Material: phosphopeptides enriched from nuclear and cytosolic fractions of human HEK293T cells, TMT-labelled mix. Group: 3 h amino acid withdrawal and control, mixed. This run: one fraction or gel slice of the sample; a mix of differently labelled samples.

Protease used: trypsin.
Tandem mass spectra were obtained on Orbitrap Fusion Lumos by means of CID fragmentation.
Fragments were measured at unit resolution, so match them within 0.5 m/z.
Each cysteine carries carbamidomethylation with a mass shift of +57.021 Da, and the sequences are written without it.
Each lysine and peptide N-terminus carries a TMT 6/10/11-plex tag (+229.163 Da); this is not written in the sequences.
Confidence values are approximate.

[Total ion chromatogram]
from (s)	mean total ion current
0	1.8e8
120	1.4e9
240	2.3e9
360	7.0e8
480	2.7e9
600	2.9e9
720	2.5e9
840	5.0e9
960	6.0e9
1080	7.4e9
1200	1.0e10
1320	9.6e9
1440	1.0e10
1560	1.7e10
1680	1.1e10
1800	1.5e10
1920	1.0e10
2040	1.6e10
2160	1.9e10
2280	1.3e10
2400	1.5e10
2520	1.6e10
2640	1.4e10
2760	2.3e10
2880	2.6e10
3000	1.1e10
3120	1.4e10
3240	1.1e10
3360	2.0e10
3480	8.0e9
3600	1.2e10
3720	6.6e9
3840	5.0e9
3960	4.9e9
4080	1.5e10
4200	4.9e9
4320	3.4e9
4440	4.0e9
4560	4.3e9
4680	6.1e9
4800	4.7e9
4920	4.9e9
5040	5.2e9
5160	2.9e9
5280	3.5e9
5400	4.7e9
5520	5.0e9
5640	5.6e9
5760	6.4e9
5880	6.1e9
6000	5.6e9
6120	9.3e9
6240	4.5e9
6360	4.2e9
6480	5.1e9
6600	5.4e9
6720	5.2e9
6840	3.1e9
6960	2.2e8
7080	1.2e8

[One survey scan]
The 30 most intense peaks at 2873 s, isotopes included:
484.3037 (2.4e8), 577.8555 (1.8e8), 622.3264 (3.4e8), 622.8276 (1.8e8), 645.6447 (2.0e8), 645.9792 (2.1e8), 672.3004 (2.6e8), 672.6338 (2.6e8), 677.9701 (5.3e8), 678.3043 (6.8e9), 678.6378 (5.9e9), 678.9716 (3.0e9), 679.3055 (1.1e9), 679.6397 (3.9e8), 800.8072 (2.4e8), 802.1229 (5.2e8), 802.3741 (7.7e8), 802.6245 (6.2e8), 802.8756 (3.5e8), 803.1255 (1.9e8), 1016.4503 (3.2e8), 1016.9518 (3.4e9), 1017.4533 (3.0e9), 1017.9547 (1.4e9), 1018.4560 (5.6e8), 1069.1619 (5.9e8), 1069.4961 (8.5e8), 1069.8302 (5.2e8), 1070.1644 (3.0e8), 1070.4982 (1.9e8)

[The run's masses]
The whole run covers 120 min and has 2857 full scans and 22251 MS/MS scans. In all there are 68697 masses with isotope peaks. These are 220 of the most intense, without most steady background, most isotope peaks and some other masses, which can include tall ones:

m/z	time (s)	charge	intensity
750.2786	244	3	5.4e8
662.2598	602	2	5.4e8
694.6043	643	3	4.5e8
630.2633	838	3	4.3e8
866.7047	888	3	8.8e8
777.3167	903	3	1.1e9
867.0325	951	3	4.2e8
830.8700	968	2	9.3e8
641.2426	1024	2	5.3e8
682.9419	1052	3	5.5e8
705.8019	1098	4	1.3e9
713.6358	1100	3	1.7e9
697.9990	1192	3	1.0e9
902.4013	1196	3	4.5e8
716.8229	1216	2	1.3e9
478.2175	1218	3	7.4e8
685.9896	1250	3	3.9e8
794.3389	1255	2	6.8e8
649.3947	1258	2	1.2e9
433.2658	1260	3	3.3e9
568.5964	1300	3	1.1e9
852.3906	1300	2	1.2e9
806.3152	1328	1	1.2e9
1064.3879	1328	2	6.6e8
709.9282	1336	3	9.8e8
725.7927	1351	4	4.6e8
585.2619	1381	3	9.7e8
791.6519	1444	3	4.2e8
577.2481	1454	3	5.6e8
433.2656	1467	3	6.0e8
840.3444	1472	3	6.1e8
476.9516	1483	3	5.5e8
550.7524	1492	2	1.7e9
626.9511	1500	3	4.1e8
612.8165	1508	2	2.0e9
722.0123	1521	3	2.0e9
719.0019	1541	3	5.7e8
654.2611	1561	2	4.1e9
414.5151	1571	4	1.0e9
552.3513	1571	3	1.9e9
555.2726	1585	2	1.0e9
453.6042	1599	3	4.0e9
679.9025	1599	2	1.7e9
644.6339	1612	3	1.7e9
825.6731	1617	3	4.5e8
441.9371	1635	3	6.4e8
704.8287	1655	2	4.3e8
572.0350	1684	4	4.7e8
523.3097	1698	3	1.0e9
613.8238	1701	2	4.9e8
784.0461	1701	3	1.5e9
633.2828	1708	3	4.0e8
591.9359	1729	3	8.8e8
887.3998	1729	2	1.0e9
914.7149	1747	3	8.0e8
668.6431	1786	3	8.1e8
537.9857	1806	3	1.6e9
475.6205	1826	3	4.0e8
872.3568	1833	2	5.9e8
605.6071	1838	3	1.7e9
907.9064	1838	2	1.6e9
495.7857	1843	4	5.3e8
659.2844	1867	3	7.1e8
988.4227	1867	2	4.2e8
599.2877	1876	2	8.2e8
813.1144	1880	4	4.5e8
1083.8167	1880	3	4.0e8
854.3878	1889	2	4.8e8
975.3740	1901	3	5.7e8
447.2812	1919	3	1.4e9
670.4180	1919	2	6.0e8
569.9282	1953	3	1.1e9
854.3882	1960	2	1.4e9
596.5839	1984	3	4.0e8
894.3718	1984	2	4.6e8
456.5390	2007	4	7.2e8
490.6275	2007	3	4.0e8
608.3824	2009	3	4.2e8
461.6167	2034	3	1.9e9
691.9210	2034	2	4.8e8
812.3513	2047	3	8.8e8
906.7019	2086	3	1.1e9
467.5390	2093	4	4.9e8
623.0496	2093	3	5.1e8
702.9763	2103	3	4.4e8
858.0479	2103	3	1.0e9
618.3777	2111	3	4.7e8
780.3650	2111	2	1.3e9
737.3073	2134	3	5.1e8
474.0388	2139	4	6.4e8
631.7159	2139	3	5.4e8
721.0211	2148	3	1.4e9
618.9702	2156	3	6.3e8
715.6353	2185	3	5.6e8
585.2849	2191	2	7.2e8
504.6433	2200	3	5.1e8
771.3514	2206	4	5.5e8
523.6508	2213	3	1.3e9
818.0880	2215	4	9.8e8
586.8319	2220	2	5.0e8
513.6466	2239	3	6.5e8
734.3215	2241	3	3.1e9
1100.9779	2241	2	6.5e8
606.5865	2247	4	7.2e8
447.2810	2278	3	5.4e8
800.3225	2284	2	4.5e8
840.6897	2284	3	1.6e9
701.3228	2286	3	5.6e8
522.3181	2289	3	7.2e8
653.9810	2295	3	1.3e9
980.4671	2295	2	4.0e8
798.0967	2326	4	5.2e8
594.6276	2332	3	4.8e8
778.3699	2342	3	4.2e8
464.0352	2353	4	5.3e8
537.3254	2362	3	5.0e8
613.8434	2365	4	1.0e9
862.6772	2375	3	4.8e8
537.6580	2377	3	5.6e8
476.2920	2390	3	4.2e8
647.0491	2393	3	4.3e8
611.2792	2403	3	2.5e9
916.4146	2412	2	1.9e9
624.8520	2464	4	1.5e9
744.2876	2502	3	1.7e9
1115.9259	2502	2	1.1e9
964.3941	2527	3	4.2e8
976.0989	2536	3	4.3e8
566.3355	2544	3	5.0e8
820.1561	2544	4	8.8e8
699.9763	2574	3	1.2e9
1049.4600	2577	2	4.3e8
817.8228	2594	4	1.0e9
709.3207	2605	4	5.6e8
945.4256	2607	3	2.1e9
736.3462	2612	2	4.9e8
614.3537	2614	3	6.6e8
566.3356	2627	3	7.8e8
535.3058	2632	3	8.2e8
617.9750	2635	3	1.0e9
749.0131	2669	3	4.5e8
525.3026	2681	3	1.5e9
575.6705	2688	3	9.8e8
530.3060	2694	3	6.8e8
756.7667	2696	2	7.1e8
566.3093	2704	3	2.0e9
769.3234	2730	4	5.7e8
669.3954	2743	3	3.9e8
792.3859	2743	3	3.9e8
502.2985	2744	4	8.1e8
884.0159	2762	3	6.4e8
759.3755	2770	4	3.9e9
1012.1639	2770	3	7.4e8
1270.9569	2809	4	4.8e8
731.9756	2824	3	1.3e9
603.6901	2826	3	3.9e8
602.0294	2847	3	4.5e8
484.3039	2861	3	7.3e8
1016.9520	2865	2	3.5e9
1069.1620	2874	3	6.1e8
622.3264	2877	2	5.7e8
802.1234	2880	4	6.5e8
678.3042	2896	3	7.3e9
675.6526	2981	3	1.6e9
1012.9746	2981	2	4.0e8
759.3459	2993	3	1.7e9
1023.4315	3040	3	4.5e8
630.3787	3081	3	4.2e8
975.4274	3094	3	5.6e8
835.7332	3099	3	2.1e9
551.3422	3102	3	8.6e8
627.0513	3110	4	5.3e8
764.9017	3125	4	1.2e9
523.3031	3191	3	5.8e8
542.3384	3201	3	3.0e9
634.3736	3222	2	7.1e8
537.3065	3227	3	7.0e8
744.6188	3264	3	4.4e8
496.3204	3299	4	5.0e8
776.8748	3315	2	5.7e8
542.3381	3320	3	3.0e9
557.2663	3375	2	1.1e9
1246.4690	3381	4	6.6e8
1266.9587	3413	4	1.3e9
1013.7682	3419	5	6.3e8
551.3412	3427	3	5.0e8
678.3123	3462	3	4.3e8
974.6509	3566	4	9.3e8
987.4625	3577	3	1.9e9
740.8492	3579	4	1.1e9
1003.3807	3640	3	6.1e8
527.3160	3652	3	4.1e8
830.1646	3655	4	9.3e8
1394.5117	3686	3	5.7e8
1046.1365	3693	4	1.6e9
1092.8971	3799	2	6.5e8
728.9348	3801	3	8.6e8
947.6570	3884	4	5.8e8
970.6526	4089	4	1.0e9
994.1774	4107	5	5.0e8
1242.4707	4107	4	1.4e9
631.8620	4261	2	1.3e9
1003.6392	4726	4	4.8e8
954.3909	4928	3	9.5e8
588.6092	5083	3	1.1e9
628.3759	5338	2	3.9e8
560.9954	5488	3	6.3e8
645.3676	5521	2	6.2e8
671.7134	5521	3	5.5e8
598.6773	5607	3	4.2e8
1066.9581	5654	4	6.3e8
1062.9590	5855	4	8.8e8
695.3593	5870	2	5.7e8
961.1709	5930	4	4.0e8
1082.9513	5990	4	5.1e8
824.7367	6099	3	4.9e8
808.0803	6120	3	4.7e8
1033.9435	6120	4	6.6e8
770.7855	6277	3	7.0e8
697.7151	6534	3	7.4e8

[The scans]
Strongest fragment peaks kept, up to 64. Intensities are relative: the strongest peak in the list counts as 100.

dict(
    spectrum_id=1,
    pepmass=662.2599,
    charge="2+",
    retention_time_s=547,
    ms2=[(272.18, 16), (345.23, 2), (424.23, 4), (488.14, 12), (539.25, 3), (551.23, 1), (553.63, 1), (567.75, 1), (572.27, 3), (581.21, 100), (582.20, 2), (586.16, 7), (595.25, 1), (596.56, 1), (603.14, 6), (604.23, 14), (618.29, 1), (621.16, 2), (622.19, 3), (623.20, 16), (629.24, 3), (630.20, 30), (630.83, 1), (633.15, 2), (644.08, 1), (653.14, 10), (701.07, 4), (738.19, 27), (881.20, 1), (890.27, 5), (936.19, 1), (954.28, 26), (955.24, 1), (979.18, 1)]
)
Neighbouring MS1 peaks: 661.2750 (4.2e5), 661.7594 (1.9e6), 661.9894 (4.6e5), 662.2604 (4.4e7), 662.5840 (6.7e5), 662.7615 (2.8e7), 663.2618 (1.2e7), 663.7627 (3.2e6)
Peptide call: DYDDM[Oxidation]S[Phospho]PR (near certain)
What each peak is:
* 272.18 = y2
* 345.23 = b1
* 488.14 = y4-H3PO4
* 586.16 = y4
* 603.14 = y5-H3PO4
* 623.20 = b3
* 653.14 = precursor-H2O++
* 701.07 = y5
* 738.19 = b4
* 881.20 = y7-H3PO4
* 954.28 = b6-H3PO4
* 955.24 = b6-H3PO4 iso1

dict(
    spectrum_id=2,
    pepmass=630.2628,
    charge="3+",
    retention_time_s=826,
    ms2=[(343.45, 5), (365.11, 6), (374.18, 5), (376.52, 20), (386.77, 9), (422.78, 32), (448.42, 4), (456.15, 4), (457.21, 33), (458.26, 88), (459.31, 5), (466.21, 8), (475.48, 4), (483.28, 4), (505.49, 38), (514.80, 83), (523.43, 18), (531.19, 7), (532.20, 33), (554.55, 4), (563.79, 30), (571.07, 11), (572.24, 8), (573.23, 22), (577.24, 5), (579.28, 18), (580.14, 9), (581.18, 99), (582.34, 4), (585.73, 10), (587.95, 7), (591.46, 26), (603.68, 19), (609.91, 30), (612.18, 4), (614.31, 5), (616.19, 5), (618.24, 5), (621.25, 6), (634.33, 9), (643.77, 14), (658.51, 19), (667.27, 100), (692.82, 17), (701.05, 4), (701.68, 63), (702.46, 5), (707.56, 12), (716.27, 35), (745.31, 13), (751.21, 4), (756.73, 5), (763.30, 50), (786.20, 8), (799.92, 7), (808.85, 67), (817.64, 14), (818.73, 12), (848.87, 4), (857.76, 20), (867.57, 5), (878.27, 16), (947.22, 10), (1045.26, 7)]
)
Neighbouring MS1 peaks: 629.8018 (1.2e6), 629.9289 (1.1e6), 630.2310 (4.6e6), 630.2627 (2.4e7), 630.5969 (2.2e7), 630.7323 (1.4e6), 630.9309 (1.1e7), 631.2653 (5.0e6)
Peptide call: IDDRDS[Phospho]DEEGASDR (near certain)
What each peak is:
* 422.78 = b5++
* 457.21 = b6-H3PO4++
* 458.26 = b2
* 459.31 = b2 iso1
* 505.49 = y5
* 514.80 = b7-H3PO4++
* 523.43 = y9++
* 563.79 = b7++
* 573.23 = b3
* 579.28 = b8-H3PO4++
* 581.18 = y10++
* 609.91 = y11-H3PO4++
* 616.19 = y6-H2O
* 634.33 = y6
* 643.77 = b9-H3PO4++
* 667.27 = y12-H3PO4++
* 692.82 = b9++
* 716.27 = y12++
* 745.31 = y7-H2O
* 751.21 = b12-H3PO4++
* 756.73 = b11++
* 763.30 = y7
* 808.85 = b13-H3PO4++
* 857.76 = b13++
* 878.27 = y8
* 1045.26 = y9

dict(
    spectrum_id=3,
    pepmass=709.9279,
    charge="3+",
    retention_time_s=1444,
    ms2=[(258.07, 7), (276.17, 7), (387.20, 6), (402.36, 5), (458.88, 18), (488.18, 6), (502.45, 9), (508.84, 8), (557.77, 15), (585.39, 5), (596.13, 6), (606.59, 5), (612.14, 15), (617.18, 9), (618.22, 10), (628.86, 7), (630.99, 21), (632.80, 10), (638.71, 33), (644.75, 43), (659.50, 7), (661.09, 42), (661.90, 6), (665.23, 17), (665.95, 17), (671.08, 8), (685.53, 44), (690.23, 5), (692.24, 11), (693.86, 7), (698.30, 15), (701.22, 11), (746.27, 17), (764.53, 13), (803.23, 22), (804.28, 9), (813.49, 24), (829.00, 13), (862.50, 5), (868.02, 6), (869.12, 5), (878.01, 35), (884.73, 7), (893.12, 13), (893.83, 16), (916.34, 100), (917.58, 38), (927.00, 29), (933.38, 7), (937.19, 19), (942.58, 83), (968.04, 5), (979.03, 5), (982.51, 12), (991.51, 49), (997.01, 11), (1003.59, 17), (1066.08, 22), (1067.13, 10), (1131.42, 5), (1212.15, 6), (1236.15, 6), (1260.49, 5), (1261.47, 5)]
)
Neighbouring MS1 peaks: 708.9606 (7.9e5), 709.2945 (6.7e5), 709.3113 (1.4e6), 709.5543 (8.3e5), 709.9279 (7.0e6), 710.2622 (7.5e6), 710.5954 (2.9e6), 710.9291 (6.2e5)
Peptide call: EEEEGISQES[Phospho]S[Phospho]EEEQ (near certain)
What each peak is:
* 258.07 = y2-H2O
* 276.17 = y2
* 387.20 = y3-H2O
* 458.88 = b6++
* 488.18 = b2
* 502.45 = b7++
* 617.18 = b3
* 630.99 = b9++
* 665.23 = b10-H3PO4++
* 701.22 = y5
* 746.27 = b4
* 803.23 = b5
* 804.28 = b5 iso1
* 813.49 = b12-H3PO4++
* 862.50 = b12++
* 868.02 = y6
* 878.01 = b13-H3PO4++
* 916.34 = b6
* 927.00 = b13++
* 942.58 = b14-H3PO4++
* 982.51 = b14-H2O++
* 991.51 = b14++
* 997.01 = y7
* 1003.59 = b7
* 1131.42 = b8
* 1212.15 = y9
* 1260.49 = b9

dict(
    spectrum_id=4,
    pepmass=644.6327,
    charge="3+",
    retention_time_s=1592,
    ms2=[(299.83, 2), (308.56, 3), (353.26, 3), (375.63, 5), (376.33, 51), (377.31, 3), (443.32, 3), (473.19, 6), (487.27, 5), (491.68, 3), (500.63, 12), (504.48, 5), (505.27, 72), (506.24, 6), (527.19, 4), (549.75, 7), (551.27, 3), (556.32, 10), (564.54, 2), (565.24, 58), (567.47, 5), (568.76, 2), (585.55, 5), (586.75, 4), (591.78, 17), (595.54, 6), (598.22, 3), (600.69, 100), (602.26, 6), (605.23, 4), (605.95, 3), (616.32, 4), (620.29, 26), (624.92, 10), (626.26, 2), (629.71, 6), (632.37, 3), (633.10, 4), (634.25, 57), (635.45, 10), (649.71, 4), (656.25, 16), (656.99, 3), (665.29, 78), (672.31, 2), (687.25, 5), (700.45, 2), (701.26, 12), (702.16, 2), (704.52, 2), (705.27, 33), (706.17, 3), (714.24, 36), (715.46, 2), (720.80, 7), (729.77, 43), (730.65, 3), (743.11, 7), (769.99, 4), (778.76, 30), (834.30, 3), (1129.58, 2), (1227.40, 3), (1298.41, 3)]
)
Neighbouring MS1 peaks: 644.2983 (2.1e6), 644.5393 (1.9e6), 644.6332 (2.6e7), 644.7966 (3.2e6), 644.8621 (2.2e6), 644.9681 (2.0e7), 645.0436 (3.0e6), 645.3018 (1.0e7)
Peptide call: ET[Phospho]LS[Phospho]LT[Phospho]LAEEK (very likely)
What each peak is:
* 376.33 = y1
* 377.31 = y1 iso1
* 487.27 = y2-H2O
* 500.63 = y6++
* 505.27 = y2
* 506.24 = y2 iso1
* 565.24 = b7-H3PO4++
* 591.78 = y8-H3PO4++
* 600.69 = b8-H3PO4++
* 616.32 = y3-H2O
* 634.25 = y3
* 635.45 = y3 iso1
* 649.71 = b8++
* 665.29 = b9-H3PO4++
* 705.27 = y4
* 706.17 = y4 iso1
* 714.24 = b9++
* 729.77 = b10-H3PO4++
* 778.76 = b10++
* 1129.58 = b7-H3PO4
* 1227.40 = b7
* 1298.41 = b8

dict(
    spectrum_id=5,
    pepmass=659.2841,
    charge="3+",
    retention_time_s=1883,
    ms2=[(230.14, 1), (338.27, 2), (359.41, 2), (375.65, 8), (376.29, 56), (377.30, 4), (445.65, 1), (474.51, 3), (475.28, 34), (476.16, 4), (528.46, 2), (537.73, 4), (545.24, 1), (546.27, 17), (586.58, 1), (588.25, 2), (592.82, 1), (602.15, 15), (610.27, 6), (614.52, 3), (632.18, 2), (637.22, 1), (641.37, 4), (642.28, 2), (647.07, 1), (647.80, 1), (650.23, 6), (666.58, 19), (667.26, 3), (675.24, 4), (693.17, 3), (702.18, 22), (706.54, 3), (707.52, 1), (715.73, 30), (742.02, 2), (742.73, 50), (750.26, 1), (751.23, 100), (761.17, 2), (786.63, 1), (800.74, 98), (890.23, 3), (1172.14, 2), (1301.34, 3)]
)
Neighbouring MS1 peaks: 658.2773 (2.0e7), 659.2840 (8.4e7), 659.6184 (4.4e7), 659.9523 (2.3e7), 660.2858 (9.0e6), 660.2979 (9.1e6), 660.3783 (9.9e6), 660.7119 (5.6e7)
Peptide call: GDDDEES[Phospho]DEEAVK (near certain)
What each peak is:
* 376.29 = y1
* 377.30 = y1 iso1
* 475.28 = y2
* 476.16 = y2 iso1
* 537.73 = b8-H3PO4++
* 546.27 = y3
* 602.15 = b9-H3PO4++
* 632.18 = b4
* 666.58 = b10-H3PO4++
* 675.24 = y4
* 702.18 = b11-H3PO4++
* 715.73 = b10++
* 742.73 = b11-H2O++ or b11-NH3++
* 751.23 = b11++
* 761.17 = b5
* 800.74 = b12++
* 890.23 = b6
* 1301.34 = b9

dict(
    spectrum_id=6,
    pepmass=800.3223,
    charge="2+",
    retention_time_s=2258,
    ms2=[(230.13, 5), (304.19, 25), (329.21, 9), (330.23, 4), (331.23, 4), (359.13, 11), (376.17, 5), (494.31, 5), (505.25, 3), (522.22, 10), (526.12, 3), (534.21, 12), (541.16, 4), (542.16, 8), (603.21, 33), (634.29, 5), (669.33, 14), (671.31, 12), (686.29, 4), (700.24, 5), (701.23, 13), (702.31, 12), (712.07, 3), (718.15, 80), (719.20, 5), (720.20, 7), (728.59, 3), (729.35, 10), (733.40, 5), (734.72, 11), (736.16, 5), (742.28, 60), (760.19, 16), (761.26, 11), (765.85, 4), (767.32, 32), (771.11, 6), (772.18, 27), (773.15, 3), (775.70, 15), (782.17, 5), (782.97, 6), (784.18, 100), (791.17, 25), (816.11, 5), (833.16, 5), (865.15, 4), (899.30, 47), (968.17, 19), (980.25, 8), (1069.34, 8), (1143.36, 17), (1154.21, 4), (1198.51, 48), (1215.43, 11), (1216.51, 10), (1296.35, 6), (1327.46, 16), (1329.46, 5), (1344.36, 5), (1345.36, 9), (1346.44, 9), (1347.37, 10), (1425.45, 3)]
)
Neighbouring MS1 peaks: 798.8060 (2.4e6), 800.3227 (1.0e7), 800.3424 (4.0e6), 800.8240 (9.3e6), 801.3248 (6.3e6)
Peptide call: EYFDDS[Phospho]TEER (very likely)
What each peak is:
* 304.19 = y2
* 331.23 = a1
* 359.13 = b1
* 494.31 = a2
* 505.25 = b2-NH3
* 522.22 = b2
* 534.21 = y4
* 603.21 = y5-H3PO4
* 669.33 = b3
* 701.23 = y5
* 718.15 = y6-H3PO4
* 719.20 = y6-H3PO4 iso1
* 784.18 = b4
* 791.17 = precursor-H2O++
* 816.11 = y6
* 833.16 = y7-H3PO4
* 899.30 = b5
* 980.25 = y8-H3PO4
* 1069.34 = b7-H3PO4
* 1143.36 = y9-H3PO4
* 1198.51 = b8-H3PO4
* 1296.35 = b8
* 1327.46 = b9-H3PO4
* 1425.45 = b9

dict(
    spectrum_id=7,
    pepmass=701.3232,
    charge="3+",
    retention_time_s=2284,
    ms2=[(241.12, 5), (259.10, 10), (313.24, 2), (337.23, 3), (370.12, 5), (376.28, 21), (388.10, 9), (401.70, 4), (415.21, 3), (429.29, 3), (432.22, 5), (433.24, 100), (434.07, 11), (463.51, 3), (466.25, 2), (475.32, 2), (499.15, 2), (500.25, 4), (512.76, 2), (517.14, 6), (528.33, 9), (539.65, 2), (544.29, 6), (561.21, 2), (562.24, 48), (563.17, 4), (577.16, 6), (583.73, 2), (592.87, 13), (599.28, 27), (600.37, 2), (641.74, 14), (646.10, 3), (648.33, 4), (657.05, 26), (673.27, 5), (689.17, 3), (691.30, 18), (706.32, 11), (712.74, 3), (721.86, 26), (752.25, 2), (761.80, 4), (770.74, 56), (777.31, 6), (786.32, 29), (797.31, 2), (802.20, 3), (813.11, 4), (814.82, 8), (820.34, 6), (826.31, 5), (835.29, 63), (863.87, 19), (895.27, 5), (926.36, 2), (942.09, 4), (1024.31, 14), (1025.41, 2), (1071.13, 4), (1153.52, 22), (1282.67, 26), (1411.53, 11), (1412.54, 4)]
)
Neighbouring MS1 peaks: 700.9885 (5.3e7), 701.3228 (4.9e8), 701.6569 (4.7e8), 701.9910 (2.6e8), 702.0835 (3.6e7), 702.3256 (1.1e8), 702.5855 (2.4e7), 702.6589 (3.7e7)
Peptide call: AQAVS[Phospho]EEEEEEEGK (near certain)
What each peak is:
* 376.28 = y1
* 415.21 = y2-H2O
* 429.29 = b2
* 433.24 = y2
* 434.07 = y2 iso1
* 475.32 = y6++
* 500.25 = b3
* 528.33 = b8-H3PO4++
* 539.65 = y7++
* 544.29 = y3-H2O
* 562.24 = y3
* 563.17 = y3 iso1
* 577.16 = b8++
* 592.87 = b9-H3PO4++
* 599.28 = b4
* 600.37 = b4 iso1
* 641.74 = b9++
* 657.05 = b10-H3PO4++
* 673.27 = y4-H2O
* 691.30 = y4
* 706.32 = b10++
* 721.86 = b11-H3PO4++
* 761.80 = b11-H2O++
* 770.74 = b11++
* 786.32 = b12-H3PO4++
* 797.31 = b6-H3PO4
* 814.82 = b13-H3PO4++
* 820.34 = y5
* 826.31 = b12-H2O++
* 835.29 = b12++
* 863.87 = b13++
* 895.27 = b6
* 926.36 = b7-H3PO4
* 1024.31 = b7
* 1025.41 = b7 iso1
* 1153.52 = b8
* 1282.67 = b9
* 1411.53 = b10
* 1412.54 = b10 iso1

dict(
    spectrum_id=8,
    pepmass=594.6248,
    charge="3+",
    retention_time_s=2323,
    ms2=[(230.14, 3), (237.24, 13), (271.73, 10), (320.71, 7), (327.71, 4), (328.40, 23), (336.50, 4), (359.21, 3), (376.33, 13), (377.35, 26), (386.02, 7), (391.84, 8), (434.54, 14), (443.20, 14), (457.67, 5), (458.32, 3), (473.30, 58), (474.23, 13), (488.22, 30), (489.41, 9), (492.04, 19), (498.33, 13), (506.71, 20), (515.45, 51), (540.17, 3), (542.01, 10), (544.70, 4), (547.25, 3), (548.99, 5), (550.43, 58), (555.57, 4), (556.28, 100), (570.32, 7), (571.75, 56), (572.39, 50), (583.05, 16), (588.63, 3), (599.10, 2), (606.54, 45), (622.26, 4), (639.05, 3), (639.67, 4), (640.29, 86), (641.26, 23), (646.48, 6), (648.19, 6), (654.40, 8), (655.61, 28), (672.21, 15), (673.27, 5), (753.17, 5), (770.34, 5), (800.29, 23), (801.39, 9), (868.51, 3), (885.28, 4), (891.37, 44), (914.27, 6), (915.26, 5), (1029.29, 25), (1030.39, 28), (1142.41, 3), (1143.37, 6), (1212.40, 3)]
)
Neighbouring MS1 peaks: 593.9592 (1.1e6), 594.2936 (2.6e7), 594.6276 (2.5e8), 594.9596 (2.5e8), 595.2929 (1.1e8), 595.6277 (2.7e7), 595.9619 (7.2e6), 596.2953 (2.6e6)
Peptide call: EEPSQNDIS[Phospho]PK (very likely)
What each peak is:
* 237.24 = y2++
* 271.73 = y3-H3PO4++
* 320.71 = y3++
* 328.40 = y4-H3PO4++
* 376.33 = y1
* 377.35 = y4++
* 434.54 = y5++
* 443.20 = y6-H3PO4++
* 457.67 = b6++
* 473.30 = y2
* 474.23 = y2 iso1
* 488.22 = b2
* 489.41 = b2 iso1
* 492.04 = y6++
* 515.45 = b7++
* 550.43 = y8-H3PO4++
* 571.75 = b8++
* 606.54 = b9-H3PO4++
* 622.26 = y3-H2O
* 640.29 = y3
* 641.26 = y3 iso1
* 655.61 = b9++
* 672.21 = b4
* 673.27 = b4 iso1
* 770.34 = y5-H3PO4
* 800.29 = b5
* 801.39 = b5 iso1
* 868.51 = y5
* 914.27 = b6
* 1029.29 = b7
* 1142.41 = b8

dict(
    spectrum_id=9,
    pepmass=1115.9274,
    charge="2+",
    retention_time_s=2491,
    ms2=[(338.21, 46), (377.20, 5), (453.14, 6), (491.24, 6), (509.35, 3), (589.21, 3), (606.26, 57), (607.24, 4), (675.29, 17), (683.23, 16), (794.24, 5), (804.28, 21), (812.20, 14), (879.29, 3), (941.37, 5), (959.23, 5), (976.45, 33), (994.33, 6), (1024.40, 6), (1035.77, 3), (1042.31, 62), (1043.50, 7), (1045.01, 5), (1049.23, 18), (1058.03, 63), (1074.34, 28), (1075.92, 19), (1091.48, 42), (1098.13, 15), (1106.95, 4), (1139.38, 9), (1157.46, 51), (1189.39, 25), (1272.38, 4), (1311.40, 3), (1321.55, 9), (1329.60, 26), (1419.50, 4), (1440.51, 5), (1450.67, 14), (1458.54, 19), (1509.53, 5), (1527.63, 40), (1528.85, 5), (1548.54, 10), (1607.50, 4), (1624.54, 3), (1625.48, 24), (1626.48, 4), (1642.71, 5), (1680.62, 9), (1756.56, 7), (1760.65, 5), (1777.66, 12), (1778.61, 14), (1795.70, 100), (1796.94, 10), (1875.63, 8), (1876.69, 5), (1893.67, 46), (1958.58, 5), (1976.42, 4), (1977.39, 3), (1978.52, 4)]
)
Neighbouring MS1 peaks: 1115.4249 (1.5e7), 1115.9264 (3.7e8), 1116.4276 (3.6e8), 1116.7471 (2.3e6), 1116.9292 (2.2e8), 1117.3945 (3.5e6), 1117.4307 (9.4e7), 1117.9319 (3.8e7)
Peptide call: FNDS[Phospho]EGDDTEETEDYR (near certain)
What each peak is:
* 338.21 = y2
* 377.20 = b1
* 453.14 = y3
* 491.24 = b2
* 589.21 = b3-NH3
* 606.26 = b3
* 607.24 = b3 iso1
* 675.29 = b4-H3PO4
* 683.23 = y5
* 794.24 = y6-H2O
* 804.28 = b5-H3PO4
* 812.20 = y6
* 959.23 = b6
* 976.45 = b7-H3PO4
* 1024.40 = y8-H2O
* 1042.31 = y8
* 1043.50 = y8 iso1
* 1074.34 = b7
* 1091.48 = b8-H3PO4
* 1106.95 = precursor-H2O++
* 1139.38 = y9-H2O
* 1157.46 = y9
* 1189.39 = b8
* 1311.40 = y11-H2O
* 1321.55 = b10-H3PO4
* 1329.60 = y11
* 1419.50 = b10
* 1440.51 = y12-H2O
* 1450.67 = b11-H3PO4
* 1458.54 = y12
* 1527.63 = y13-H3PO4
* 1548.54 = b11
* 1607.50 = y13-H2O
* 1625.48 = y13
* 1626.48 = y13 iso1
* 1642.71 = y14-H3PO4
* 1680.62 = b13-H3PO4
* 1756.56 = y15-H3PO4
* 1760.65 = b13-H2O
* 1795.70 = b14-H3PO4
* 1875.63 = b14-H2O
* 1893.67 = b14

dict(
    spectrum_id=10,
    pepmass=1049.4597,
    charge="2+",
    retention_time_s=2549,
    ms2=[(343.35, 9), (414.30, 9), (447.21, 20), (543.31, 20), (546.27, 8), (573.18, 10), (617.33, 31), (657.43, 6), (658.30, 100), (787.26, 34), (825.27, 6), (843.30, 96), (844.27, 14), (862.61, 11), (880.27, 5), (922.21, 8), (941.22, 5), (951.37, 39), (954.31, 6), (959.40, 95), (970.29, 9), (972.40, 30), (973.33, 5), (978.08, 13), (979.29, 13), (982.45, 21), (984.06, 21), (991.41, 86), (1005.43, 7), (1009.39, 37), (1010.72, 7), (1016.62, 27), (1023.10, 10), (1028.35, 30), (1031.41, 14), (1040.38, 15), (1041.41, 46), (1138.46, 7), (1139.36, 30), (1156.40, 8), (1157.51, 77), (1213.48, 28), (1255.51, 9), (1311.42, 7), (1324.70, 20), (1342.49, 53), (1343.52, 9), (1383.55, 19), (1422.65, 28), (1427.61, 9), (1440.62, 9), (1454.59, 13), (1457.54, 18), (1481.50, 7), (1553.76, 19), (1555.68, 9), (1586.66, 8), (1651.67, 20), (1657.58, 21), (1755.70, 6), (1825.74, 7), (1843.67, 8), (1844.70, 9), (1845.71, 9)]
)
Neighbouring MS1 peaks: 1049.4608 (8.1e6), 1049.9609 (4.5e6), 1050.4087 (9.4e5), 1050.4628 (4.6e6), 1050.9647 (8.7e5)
Peptide call: LAEDEGDS[Phospho]EPEAVGQSR (near certain)
What each peak is:
* 343.35 = b1
* 414.30 = b2
* 447.21 = y4
* 543.31 = b3
* 546.27 = y5
* 617.33 = y6
* 658.30 = b4
* 787.26 = b5
* 825.27 = y8-H2O
* 843.30 = y8
* 844.27 = y8 iso1
* 954.31 = y9-H2O
* 959.40 = b7
* 972.40 = y9
* 973.33 = y9 iso1
* 1028.35 = b8-H3PO4
* 1040.38 = precursor-H2O++
* 1041.41 = y10-H3PO4
* 1139.36 = y10
* 1156.40 = y11-H3PO4
* 1157.51 = b9-H3PO4
* 1213.48 = y12-H3PO4
* 1255.51 = b9
* 1311.42 = y12
* 1342.49 = y13-H3PO4
* 1343.52 = y13-H3PO4 iso1
* 1383.55 = b11-H3PO4
* 1440.62 = y13
* 1454.59 = b12-H3PO4
* 1457.54 = y14-H3PO4
* 1481.50 = b11
* 1553.76 = b13-H3PO4
* 1555.68 = y14
* 1586.66 = y15-H3PO4
* 1651.67 = b13
* 1657.58 = y16-H3PO4
* 1755.70 = y16
* 1825.74 = b16-H3PO4

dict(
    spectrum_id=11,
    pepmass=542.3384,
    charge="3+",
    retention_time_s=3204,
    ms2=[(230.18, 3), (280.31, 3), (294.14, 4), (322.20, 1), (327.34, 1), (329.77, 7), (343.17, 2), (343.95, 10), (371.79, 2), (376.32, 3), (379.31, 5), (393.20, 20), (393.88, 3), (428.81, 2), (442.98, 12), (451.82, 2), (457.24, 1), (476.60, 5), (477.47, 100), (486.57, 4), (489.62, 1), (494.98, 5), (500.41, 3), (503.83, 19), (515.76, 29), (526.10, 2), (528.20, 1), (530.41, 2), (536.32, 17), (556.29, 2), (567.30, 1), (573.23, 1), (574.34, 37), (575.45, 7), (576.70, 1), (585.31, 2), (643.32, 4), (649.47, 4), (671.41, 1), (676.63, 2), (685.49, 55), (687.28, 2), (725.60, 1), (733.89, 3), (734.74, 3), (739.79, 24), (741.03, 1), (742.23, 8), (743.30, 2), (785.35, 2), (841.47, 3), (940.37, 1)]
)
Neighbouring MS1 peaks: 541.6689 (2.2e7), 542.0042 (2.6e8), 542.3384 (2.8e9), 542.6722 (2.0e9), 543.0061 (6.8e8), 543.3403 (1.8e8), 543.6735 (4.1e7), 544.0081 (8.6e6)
Peptide call: KVVVS[Phospho]PTK (near certain)
What each peak is:
* 343.95 = b2++
* 376.32 = y1
* 393.20 = b3++
* 442.98 = b4++
* 477.47 = y2
* 526.10 = b6-H3PO4++
* 536.32 = precursor-H2O+++
* 574.34 = y3
* 575.45 = y3 iso1
* 841.47 = y6-H3PO4

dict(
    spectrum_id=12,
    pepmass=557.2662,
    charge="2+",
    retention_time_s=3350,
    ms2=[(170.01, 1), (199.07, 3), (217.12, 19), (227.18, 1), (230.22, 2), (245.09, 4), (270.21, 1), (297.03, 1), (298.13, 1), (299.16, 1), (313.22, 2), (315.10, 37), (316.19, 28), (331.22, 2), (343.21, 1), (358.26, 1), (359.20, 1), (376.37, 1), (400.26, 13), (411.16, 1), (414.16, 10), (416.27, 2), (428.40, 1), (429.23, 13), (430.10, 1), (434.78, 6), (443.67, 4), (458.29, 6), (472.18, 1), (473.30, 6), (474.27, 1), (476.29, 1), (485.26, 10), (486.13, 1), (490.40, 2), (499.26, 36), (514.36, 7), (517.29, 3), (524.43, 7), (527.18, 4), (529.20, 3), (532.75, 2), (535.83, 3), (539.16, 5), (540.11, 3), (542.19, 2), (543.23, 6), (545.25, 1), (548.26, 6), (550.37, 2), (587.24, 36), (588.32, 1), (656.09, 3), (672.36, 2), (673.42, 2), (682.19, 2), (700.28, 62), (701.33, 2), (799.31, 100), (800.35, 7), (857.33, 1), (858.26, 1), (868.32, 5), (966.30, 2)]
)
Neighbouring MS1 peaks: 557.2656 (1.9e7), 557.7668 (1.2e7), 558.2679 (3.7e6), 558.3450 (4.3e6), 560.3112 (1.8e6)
Peptide call: EVELVS[Phospho]E (near certain)
What each peak is:
* 217.12 = y2-H3PO4
* 315.10 = y2
* 414.16 = y3
* 429.23 = y4-H3PO4
* 430.10 = y4-H3PO4 iso1
* 458.29 = b2
* 527.18 = y4
* 548.26 = precursor-H2O++
* 587.24 = b3
* 588.32 = b3 iso1
* 656.09 = y5
* 672.36 = a4
* 700.28 = b4
* 701.33 = b4 iso1
* 799.31 = b5
* 800.35 = b5 iso1
* 868.32 = b6-H3PO4
* 966.30 = b6

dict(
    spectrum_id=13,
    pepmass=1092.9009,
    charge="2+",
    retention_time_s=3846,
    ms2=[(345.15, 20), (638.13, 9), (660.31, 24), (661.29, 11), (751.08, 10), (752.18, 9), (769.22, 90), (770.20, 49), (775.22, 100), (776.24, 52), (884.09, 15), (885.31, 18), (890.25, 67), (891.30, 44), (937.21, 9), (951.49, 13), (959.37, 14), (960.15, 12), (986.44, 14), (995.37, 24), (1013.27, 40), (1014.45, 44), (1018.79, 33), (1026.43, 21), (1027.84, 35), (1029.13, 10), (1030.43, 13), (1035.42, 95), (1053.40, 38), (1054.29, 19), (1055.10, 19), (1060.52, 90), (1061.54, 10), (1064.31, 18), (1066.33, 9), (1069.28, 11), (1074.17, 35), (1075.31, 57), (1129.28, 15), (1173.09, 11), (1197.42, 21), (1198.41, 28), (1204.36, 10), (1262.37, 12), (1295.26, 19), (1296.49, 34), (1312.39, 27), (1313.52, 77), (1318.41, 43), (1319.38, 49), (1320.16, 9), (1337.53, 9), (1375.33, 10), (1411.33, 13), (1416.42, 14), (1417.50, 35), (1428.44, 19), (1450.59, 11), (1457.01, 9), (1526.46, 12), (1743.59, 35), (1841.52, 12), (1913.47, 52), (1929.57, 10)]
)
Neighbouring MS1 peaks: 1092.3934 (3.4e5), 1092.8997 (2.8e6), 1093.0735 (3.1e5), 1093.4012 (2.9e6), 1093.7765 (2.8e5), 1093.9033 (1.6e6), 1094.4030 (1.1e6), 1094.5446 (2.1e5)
Peptide call: DWEDDS[Phospho]DEDMSNFDR (near certain)
What each peak is:
* 345.15 = b1
* 638.13 = y5
* 660.31 = b3
* 661.29 = b3 iso1
* 751.08 = y6-H2O
* 769.22 = y6
* 770.20 = y6 iso1
* 775.22 = b4
* 776.24 = b4 iso1
* 884.09 = y7
* 890.25 = b5
* 891.30 = b5 iso1
* 959.37 = b6-H3PO4
* 995.37 = y8-H2O
* 1013.27 = y8
* 1029.13 = a6
* 1074.17 = b7-H3PO4
* 1197.42 = y10-H3PO4
* 1295.26 = y10
* 1312.39 = y11-H3PO4
* 1318.41 = b9-H3PO4
* 1416.42 = b9

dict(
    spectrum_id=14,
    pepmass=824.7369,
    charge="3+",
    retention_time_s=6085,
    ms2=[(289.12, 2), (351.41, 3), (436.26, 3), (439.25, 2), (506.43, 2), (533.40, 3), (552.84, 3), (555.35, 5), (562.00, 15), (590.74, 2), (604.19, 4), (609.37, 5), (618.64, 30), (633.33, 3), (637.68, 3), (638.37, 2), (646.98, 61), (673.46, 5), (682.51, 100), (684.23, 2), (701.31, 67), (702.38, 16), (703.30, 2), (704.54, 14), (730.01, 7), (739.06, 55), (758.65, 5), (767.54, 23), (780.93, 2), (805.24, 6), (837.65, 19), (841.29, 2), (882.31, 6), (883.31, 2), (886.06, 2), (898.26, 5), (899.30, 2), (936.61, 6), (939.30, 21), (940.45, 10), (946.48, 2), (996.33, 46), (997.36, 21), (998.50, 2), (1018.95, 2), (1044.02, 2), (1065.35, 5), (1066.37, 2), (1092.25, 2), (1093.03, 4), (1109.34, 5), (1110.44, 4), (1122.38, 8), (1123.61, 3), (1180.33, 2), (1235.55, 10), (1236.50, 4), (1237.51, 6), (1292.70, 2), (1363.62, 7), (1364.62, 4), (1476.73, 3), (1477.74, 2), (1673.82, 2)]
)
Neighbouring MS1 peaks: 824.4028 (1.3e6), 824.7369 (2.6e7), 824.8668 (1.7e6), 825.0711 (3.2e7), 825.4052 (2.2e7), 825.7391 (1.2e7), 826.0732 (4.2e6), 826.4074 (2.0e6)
Peptide call: FGQAATMEGIGAIGGT[Phospho]PPAFNR (near certain)
What each peak is:
* 289.12 = y2
* 436.26 = y3
* 506.43 = y10-H3PO4++
* 555.35 = y10++
* 562.00 = b9++
* 604.19 = y5
* 633.33 = b4
* 646.98 = b11++
* 673.46 = b12-H2O++
* 682.51 = b12++
* 684.23 = y6-NH3
* 701.31 = y6
* 702.38 = y6 iso1
* 704.54 = y14++
* 730.01 = b13-H2O++
* 739.06 = b13++
* 767.54 = b14++
* 805.24 = b6
* 837.65 = b16-H3PO4++
* 841.29 = y8-H3PO4
* 882.31 = y7
* 883.31 = y7 iso1
* 886.06 = b17-H3PO4++
* 898.26 = y9-H3PO4
* 899.30 = y9-H3PO4 iso1
* 939.30 = y8
* 940.45 = y8 iso1
* 996.33 = y9
* 997.36 = y9 iso1
* 1065.35 = b8
* 1066.37 = b8 iso1
* 1109.34 = y10
* 1110.44 = y10 iso1
* 1122.38 = b9
* 1180.33 = y11
* 1235.55 = b10
* 1236.50 = b10 iso1
* 1237.51 = y12
* 1292.70 = b11
* 1363.62 = b12
* 1364.62 = b12 iso1
* 1476.73 = b13
* 1477.74 = b13 iso1
* 1673.82 = b16-H3PO4

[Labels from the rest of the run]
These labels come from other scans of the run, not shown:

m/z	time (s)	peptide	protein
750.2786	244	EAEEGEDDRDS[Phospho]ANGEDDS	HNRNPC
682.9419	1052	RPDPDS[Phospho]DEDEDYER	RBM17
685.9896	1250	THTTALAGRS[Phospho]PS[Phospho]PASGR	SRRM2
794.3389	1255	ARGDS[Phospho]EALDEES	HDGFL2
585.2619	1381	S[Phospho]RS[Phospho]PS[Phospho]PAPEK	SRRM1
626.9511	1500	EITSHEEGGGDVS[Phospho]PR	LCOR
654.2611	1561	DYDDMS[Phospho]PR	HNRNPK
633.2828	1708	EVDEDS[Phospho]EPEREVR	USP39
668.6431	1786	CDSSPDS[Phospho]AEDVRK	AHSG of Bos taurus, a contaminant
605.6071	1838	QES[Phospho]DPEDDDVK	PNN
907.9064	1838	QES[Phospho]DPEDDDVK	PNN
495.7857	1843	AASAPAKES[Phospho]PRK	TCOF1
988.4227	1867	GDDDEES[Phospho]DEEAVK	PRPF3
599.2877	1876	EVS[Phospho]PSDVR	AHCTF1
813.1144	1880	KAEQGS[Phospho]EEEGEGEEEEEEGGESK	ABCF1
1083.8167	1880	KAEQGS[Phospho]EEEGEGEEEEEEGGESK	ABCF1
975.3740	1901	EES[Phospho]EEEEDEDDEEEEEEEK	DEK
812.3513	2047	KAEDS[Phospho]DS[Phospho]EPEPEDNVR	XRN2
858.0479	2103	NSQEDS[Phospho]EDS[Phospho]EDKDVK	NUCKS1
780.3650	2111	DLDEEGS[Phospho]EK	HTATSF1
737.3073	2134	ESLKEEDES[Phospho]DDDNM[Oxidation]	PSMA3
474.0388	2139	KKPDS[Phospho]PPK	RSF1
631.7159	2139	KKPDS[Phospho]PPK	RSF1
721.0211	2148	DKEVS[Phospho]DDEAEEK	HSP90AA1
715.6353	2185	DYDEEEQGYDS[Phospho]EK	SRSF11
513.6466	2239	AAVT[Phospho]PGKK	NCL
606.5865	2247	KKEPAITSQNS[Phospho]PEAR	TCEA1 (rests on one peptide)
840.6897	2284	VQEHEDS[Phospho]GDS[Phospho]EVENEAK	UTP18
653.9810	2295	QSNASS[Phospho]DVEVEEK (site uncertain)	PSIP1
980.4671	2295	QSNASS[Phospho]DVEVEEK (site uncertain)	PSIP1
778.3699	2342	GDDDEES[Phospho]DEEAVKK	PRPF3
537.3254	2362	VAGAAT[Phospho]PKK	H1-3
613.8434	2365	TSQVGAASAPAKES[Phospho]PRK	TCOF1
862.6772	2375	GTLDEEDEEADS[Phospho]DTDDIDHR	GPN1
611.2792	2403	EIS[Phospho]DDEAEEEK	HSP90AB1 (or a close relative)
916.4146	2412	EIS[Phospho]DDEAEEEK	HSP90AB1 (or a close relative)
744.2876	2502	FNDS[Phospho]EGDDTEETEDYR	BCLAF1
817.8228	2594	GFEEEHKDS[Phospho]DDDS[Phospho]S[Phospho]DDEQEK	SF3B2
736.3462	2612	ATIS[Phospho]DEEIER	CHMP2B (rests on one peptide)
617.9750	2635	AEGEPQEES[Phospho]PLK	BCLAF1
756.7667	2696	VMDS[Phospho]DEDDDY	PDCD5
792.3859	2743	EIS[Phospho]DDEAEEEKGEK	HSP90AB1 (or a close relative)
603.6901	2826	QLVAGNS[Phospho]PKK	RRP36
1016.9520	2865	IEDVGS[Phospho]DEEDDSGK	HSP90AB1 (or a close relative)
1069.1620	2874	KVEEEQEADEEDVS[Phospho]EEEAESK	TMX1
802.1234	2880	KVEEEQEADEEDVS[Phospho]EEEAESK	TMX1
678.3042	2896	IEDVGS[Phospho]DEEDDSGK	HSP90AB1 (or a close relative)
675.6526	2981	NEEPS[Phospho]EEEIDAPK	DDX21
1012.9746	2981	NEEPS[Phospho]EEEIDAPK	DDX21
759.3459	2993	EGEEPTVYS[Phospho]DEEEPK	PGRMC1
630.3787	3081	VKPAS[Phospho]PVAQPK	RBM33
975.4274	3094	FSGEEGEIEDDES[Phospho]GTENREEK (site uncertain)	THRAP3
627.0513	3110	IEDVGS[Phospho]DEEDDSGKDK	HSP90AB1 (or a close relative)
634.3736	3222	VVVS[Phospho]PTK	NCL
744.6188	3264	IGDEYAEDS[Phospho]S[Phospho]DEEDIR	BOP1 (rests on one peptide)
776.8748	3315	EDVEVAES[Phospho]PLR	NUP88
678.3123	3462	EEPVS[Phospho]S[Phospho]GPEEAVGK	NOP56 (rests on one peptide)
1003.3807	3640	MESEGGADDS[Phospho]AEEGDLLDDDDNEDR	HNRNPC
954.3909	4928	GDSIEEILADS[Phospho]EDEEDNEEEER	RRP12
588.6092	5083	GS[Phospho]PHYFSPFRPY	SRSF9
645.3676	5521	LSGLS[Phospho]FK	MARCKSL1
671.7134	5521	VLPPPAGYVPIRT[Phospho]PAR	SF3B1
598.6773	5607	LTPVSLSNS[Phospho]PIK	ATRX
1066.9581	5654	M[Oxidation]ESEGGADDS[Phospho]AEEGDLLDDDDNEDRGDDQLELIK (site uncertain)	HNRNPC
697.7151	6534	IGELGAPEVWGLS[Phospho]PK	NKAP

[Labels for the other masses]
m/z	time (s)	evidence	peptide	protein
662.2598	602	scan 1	DYDDM[Oxidation]S[Phospho]PR	HNRNPK
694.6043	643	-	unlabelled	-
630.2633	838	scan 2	IDDRDS[Phospho]DEEGASDR	DDX54
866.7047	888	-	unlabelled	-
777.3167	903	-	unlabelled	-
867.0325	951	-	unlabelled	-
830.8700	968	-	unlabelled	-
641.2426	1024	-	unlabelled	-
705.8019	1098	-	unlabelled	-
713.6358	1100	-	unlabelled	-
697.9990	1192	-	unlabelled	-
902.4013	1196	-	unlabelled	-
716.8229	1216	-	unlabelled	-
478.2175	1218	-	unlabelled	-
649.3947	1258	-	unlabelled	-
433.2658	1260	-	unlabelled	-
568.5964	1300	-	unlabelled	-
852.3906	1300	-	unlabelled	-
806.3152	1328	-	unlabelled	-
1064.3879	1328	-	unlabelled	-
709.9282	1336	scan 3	EEEEGISQES[Phospho]S[Phospho]EEEQ	HMGA1
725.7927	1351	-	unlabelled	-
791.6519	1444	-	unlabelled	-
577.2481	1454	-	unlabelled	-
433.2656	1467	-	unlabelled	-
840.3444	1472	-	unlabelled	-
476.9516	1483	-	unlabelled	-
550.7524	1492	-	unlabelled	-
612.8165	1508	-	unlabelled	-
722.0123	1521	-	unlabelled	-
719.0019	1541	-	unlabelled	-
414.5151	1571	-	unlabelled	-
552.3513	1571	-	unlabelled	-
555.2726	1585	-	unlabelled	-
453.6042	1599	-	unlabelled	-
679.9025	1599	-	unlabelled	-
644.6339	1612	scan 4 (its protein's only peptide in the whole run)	ET[Phospho]LS[Phospho]LT[Phospho]LAEEK	CROCC2 (rests on one peptide)
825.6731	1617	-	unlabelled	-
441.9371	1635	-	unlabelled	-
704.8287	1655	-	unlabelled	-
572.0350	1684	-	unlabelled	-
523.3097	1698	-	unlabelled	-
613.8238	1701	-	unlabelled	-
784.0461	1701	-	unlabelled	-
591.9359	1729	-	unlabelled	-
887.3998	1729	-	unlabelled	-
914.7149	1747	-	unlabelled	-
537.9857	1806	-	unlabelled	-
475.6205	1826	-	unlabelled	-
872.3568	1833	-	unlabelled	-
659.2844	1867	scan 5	GDDDEES[Phospho]DEEAVK	PRPF3
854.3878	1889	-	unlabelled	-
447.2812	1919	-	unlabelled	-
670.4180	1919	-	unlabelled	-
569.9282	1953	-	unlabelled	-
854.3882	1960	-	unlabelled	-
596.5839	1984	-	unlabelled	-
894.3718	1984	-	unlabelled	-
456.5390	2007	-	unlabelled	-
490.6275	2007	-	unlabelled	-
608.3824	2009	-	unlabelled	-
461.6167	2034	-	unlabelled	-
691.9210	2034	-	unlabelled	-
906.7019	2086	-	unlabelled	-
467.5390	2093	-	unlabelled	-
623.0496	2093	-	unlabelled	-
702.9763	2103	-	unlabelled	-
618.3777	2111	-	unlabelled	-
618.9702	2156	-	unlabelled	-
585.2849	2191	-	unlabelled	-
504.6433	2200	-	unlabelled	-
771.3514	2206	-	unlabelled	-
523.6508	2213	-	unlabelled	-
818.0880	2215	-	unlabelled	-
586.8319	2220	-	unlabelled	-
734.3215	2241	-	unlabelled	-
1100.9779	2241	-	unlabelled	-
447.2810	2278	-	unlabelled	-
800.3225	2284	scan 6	EYFDDS[Phospho]TEER	SRFBP1
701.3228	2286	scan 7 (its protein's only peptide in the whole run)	AQAVS[Phospho]EEEEEEEGK	DDX24 (rests on one peptide)
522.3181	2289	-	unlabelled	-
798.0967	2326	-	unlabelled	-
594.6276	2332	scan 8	EEPSQNDIS[Phospho]PK	DDX21
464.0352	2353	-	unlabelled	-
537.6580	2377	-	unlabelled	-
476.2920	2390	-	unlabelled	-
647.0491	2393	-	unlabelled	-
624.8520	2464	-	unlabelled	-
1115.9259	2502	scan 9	FNDS[Phospho]EGDDTEETEDYR	BCLAF1
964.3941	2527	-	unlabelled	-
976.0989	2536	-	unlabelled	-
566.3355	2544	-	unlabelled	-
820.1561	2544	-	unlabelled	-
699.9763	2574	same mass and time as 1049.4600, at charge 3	LAEDEGDS[Phospho]EPEAVGQSR	BAZ1B
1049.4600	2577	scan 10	LAEDEGDS[Phospho]EPEAVGQSR	BAZ1B
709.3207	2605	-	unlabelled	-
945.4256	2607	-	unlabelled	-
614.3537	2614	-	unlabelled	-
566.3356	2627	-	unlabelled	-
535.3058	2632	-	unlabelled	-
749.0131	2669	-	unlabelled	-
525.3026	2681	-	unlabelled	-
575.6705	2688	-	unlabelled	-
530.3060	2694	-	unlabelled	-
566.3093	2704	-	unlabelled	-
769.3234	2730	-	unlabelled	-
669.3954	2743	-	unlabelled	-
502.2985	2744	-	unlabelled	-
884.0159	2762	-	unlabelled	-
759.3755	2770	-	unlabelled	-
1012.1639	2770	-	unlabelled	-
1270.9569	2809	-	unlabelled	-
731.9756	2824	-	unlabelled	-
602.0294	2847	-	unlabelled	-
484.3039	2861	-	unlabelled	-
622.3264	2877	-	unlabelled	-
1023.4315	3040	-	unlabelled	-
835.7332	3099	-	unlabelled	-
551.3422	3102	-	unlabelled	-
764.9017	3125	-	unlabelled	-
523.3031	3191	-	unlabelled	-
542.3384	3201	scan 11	KVVVS[Phospho]PTK	NCL
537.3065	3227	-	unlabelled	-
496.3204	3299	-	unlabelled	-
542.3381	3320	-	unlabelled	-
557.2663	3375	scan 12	EVELVS[Phospho]E	DKC1
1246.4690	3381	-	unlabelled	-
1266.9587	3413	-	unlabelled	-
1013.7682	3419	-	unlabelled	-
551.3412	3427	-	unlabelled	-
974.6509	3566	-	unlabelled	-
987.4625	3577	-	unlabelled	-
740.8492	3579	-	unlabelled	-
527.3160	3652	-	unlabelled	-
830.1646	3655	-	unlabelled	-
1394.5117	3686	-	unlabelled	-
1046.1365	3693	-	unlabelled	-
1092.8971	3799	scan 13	DWEDDS[Phospho]DEDMSNFDR	PTGES3
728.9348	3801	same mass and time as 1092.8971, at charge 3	DWEDDS[Phospho]DEDMSNFDR	PTGES3
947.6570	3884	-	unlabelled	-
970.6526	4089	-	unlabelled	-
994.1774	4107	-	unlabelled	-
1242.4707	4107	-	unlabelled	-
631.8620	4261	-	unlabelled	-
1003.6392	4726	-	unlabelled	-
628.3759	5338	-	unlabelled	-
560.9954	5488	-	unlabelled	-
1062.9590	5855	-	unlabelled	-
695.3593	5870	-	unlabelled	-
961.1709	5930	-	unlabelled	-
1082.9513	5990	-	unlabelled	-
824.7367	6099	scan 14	FGQAATMEGIGAIGGT[Phospho]PPAFNR	NONO
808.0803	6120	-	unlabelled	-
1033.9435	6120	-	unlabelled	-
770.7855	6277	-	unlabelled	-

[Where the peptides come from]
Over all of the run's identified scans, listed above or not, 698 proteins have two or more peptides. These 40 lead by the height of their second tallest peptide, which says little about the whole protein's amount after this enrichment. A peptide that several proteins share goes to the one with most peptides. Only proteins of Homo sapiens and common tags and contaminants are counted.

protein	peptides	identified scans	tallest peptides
Heat shock protein HSP 90-beta (HSP90AB1, P08238)	12	33	7.3e9 2.5e9 5.3e8
Heat shock protein HSP 90-alpha (HSP90AA1, P07900)	9	18	3.3e9 1.4e9 1.4e8
Calnexin (CANX, P27824)	5	19	4.3e9 1.1e9 3.0e8
Nuclear ubiquitous casein and cyclin-dependent kinase substrate 1 (NUCKS1, Q9H1E3)	25	70	5.4e9 1.0e9 4.6e8
Bcl-2-associated transcription factor 1 (BCLAF1, Q9NYF8)	14	24	1.7e9 1.0e9 2.3e8
Nucleolin (NCL, P19338)	24	58	3.0e9 7.1e8 6.5e8
Heterogeneous nuclear ribonucleoproteins C1/C2 (HNRNPC, P07910)	30	75	6.3e8 6.1e8 5.4e8
Serine/arginine-rich splicing factor 11 (SRSF11, Q05519)	5	15	1.3e9 5.6e8 1.7e8
Treacle protein (TCOF1, Q13428)	15	19	1.0e9 5.3e8 1.8e8
Nucleolar RNA helicase 2 (DDX21, Q9NR30)	7	12	1.6e9 4.8e8 2.3e8
Transcriptional regulator ATRX (ATRX, P46100)	13	19	6.0e8 4.2e8 1.6e8
U4/U6 small nuclear ribonucleoprotein Prp3 (PRPF3, O43395)	3	5	7.1e8 4.2e8 1.6e7
RNA-binding protein 25 (RBM25, P49756)	3	5	7.0e8 3.8e8 0
5'-3' exoribonuclease 2 (XRN2, Q9H0D6)	6	11	8.8e8 3.7e8 8.1e7
17S U2 SnRNP complex component HTATSF1 (HTATSF1, O43719)	8	12	1.3e9 3.3e8 3.3e7
Hepatoma-derived growth factor-related protein 2 (HDGFL2, Q7Z4V5)	10	17	6.8e8 3.2e8 1.9e8
Protein DEK (DEK, P35659)	8	12	5.7e8 3.0e8 2.9e8
Serine/arginine repetitive matrix protein 1 (SRRM1, Q8IYB3)	18	30	9.7e8 2.9e8 1.5e8
Serine/arginine repetitive matrix protein 2 (SRRM2, Q9UQ35)	46	74	3.9e8 2.8e8 2.0e8
Protein IWS1 homolog (IWS1, Q96ST2)	13	33	3.5e8 2.8e8 2.0e8
Neurofilament medium polypeptide (NEFM, P07197)	6	11	3.9e8 2.6e8 6.0e7
Apoptotic chromatin condensation inducer in the nucleus (ACIN1, Q9UKV3)	16	29	3.0e8 2.3e8 8.3e7
Lamina-associated polypeptide 2, isoforms beta/gamma (TMPO, P42167)	4	8	8.8e8 2.3e8 1.9e6
Chromosome alignment-maintaining phosphoprotein 1 (CHAMP1, Q96JM3)	13	17	2.5e8 2.1e8 1.8e8
Protein ELYS (AHCTF1, Q8WYP5)	8	12	8.2e8 2.1e8 1.6e8
Ubiquitin carboxyl-terminal hydrolase 39 (USP39, Q53GS9)	2	4	4.0e8 2.0e8
Histone H1.4 (H1-4, P10412)	11	13	3.4e8 1.9e8 7.3e7
Zinc finger CCCH domain-containing protein 18 (ZC3H18, Q86VM9)	10	20	2.7e8 1.8e8 3.3e7
Membrane-associated progesterone receptor component 1 (PGRMC1, O00264)	5	10	1.7e9 1.8e8 3.3e7
ATP-binding cassette sub-family F member 1 (ABCF1, Q8NE71)	4	6	4.0e8 1.8e8 1.5e7
PC4 and SFRS1-interacting protein (PSIP1, O75475)	7	17	1.3e9 1.6e8 7.7e7
Tyrosine-protein kinase BAZ1B (BAZ1B, Q9UIG0)	7	14	4.3e8 1.6e8 4.9e7
RNA polymerase-associated protein LEO1 (LEO1, Q8WVC0)	14	22	1.7e8 1.5e8 1.2e8
Pinin (PNN, Q9H307)	7	13	1.7e9 1.5e8 9.2e6
U3 small nucleolar RNA-associated protein 14 homolog A (UTP14A, Q9BVJ6)	3	8	3.2e8 1.5e8 5.4e7
Histone H1.3 (H1-3, P16402)	5	6	5.0e8 1.5e8 2.3e7
SWI/SNF-related matrix-associated actin-dependent regulator of chromatin subfamily A member 4 (SMARCA4, P51532)	5	10	2.2e8 1.4e8 1.4e8
Thyroid hormone receptor-associated protein 3 (THRAP3, Q9Y2W1)	11	21	5.6e8 1.3e8 9.0e7
Heterogeneous nuclear ribonucleoprotein U-like protein 2 (HNRNPUL2, Q1KMD3)	4	14	5.5e8 1.3e8 4.2e7
Splicing factor 45 (RBM17, Q96I25)	7	11	5.5e8 1.3e8 7.5e6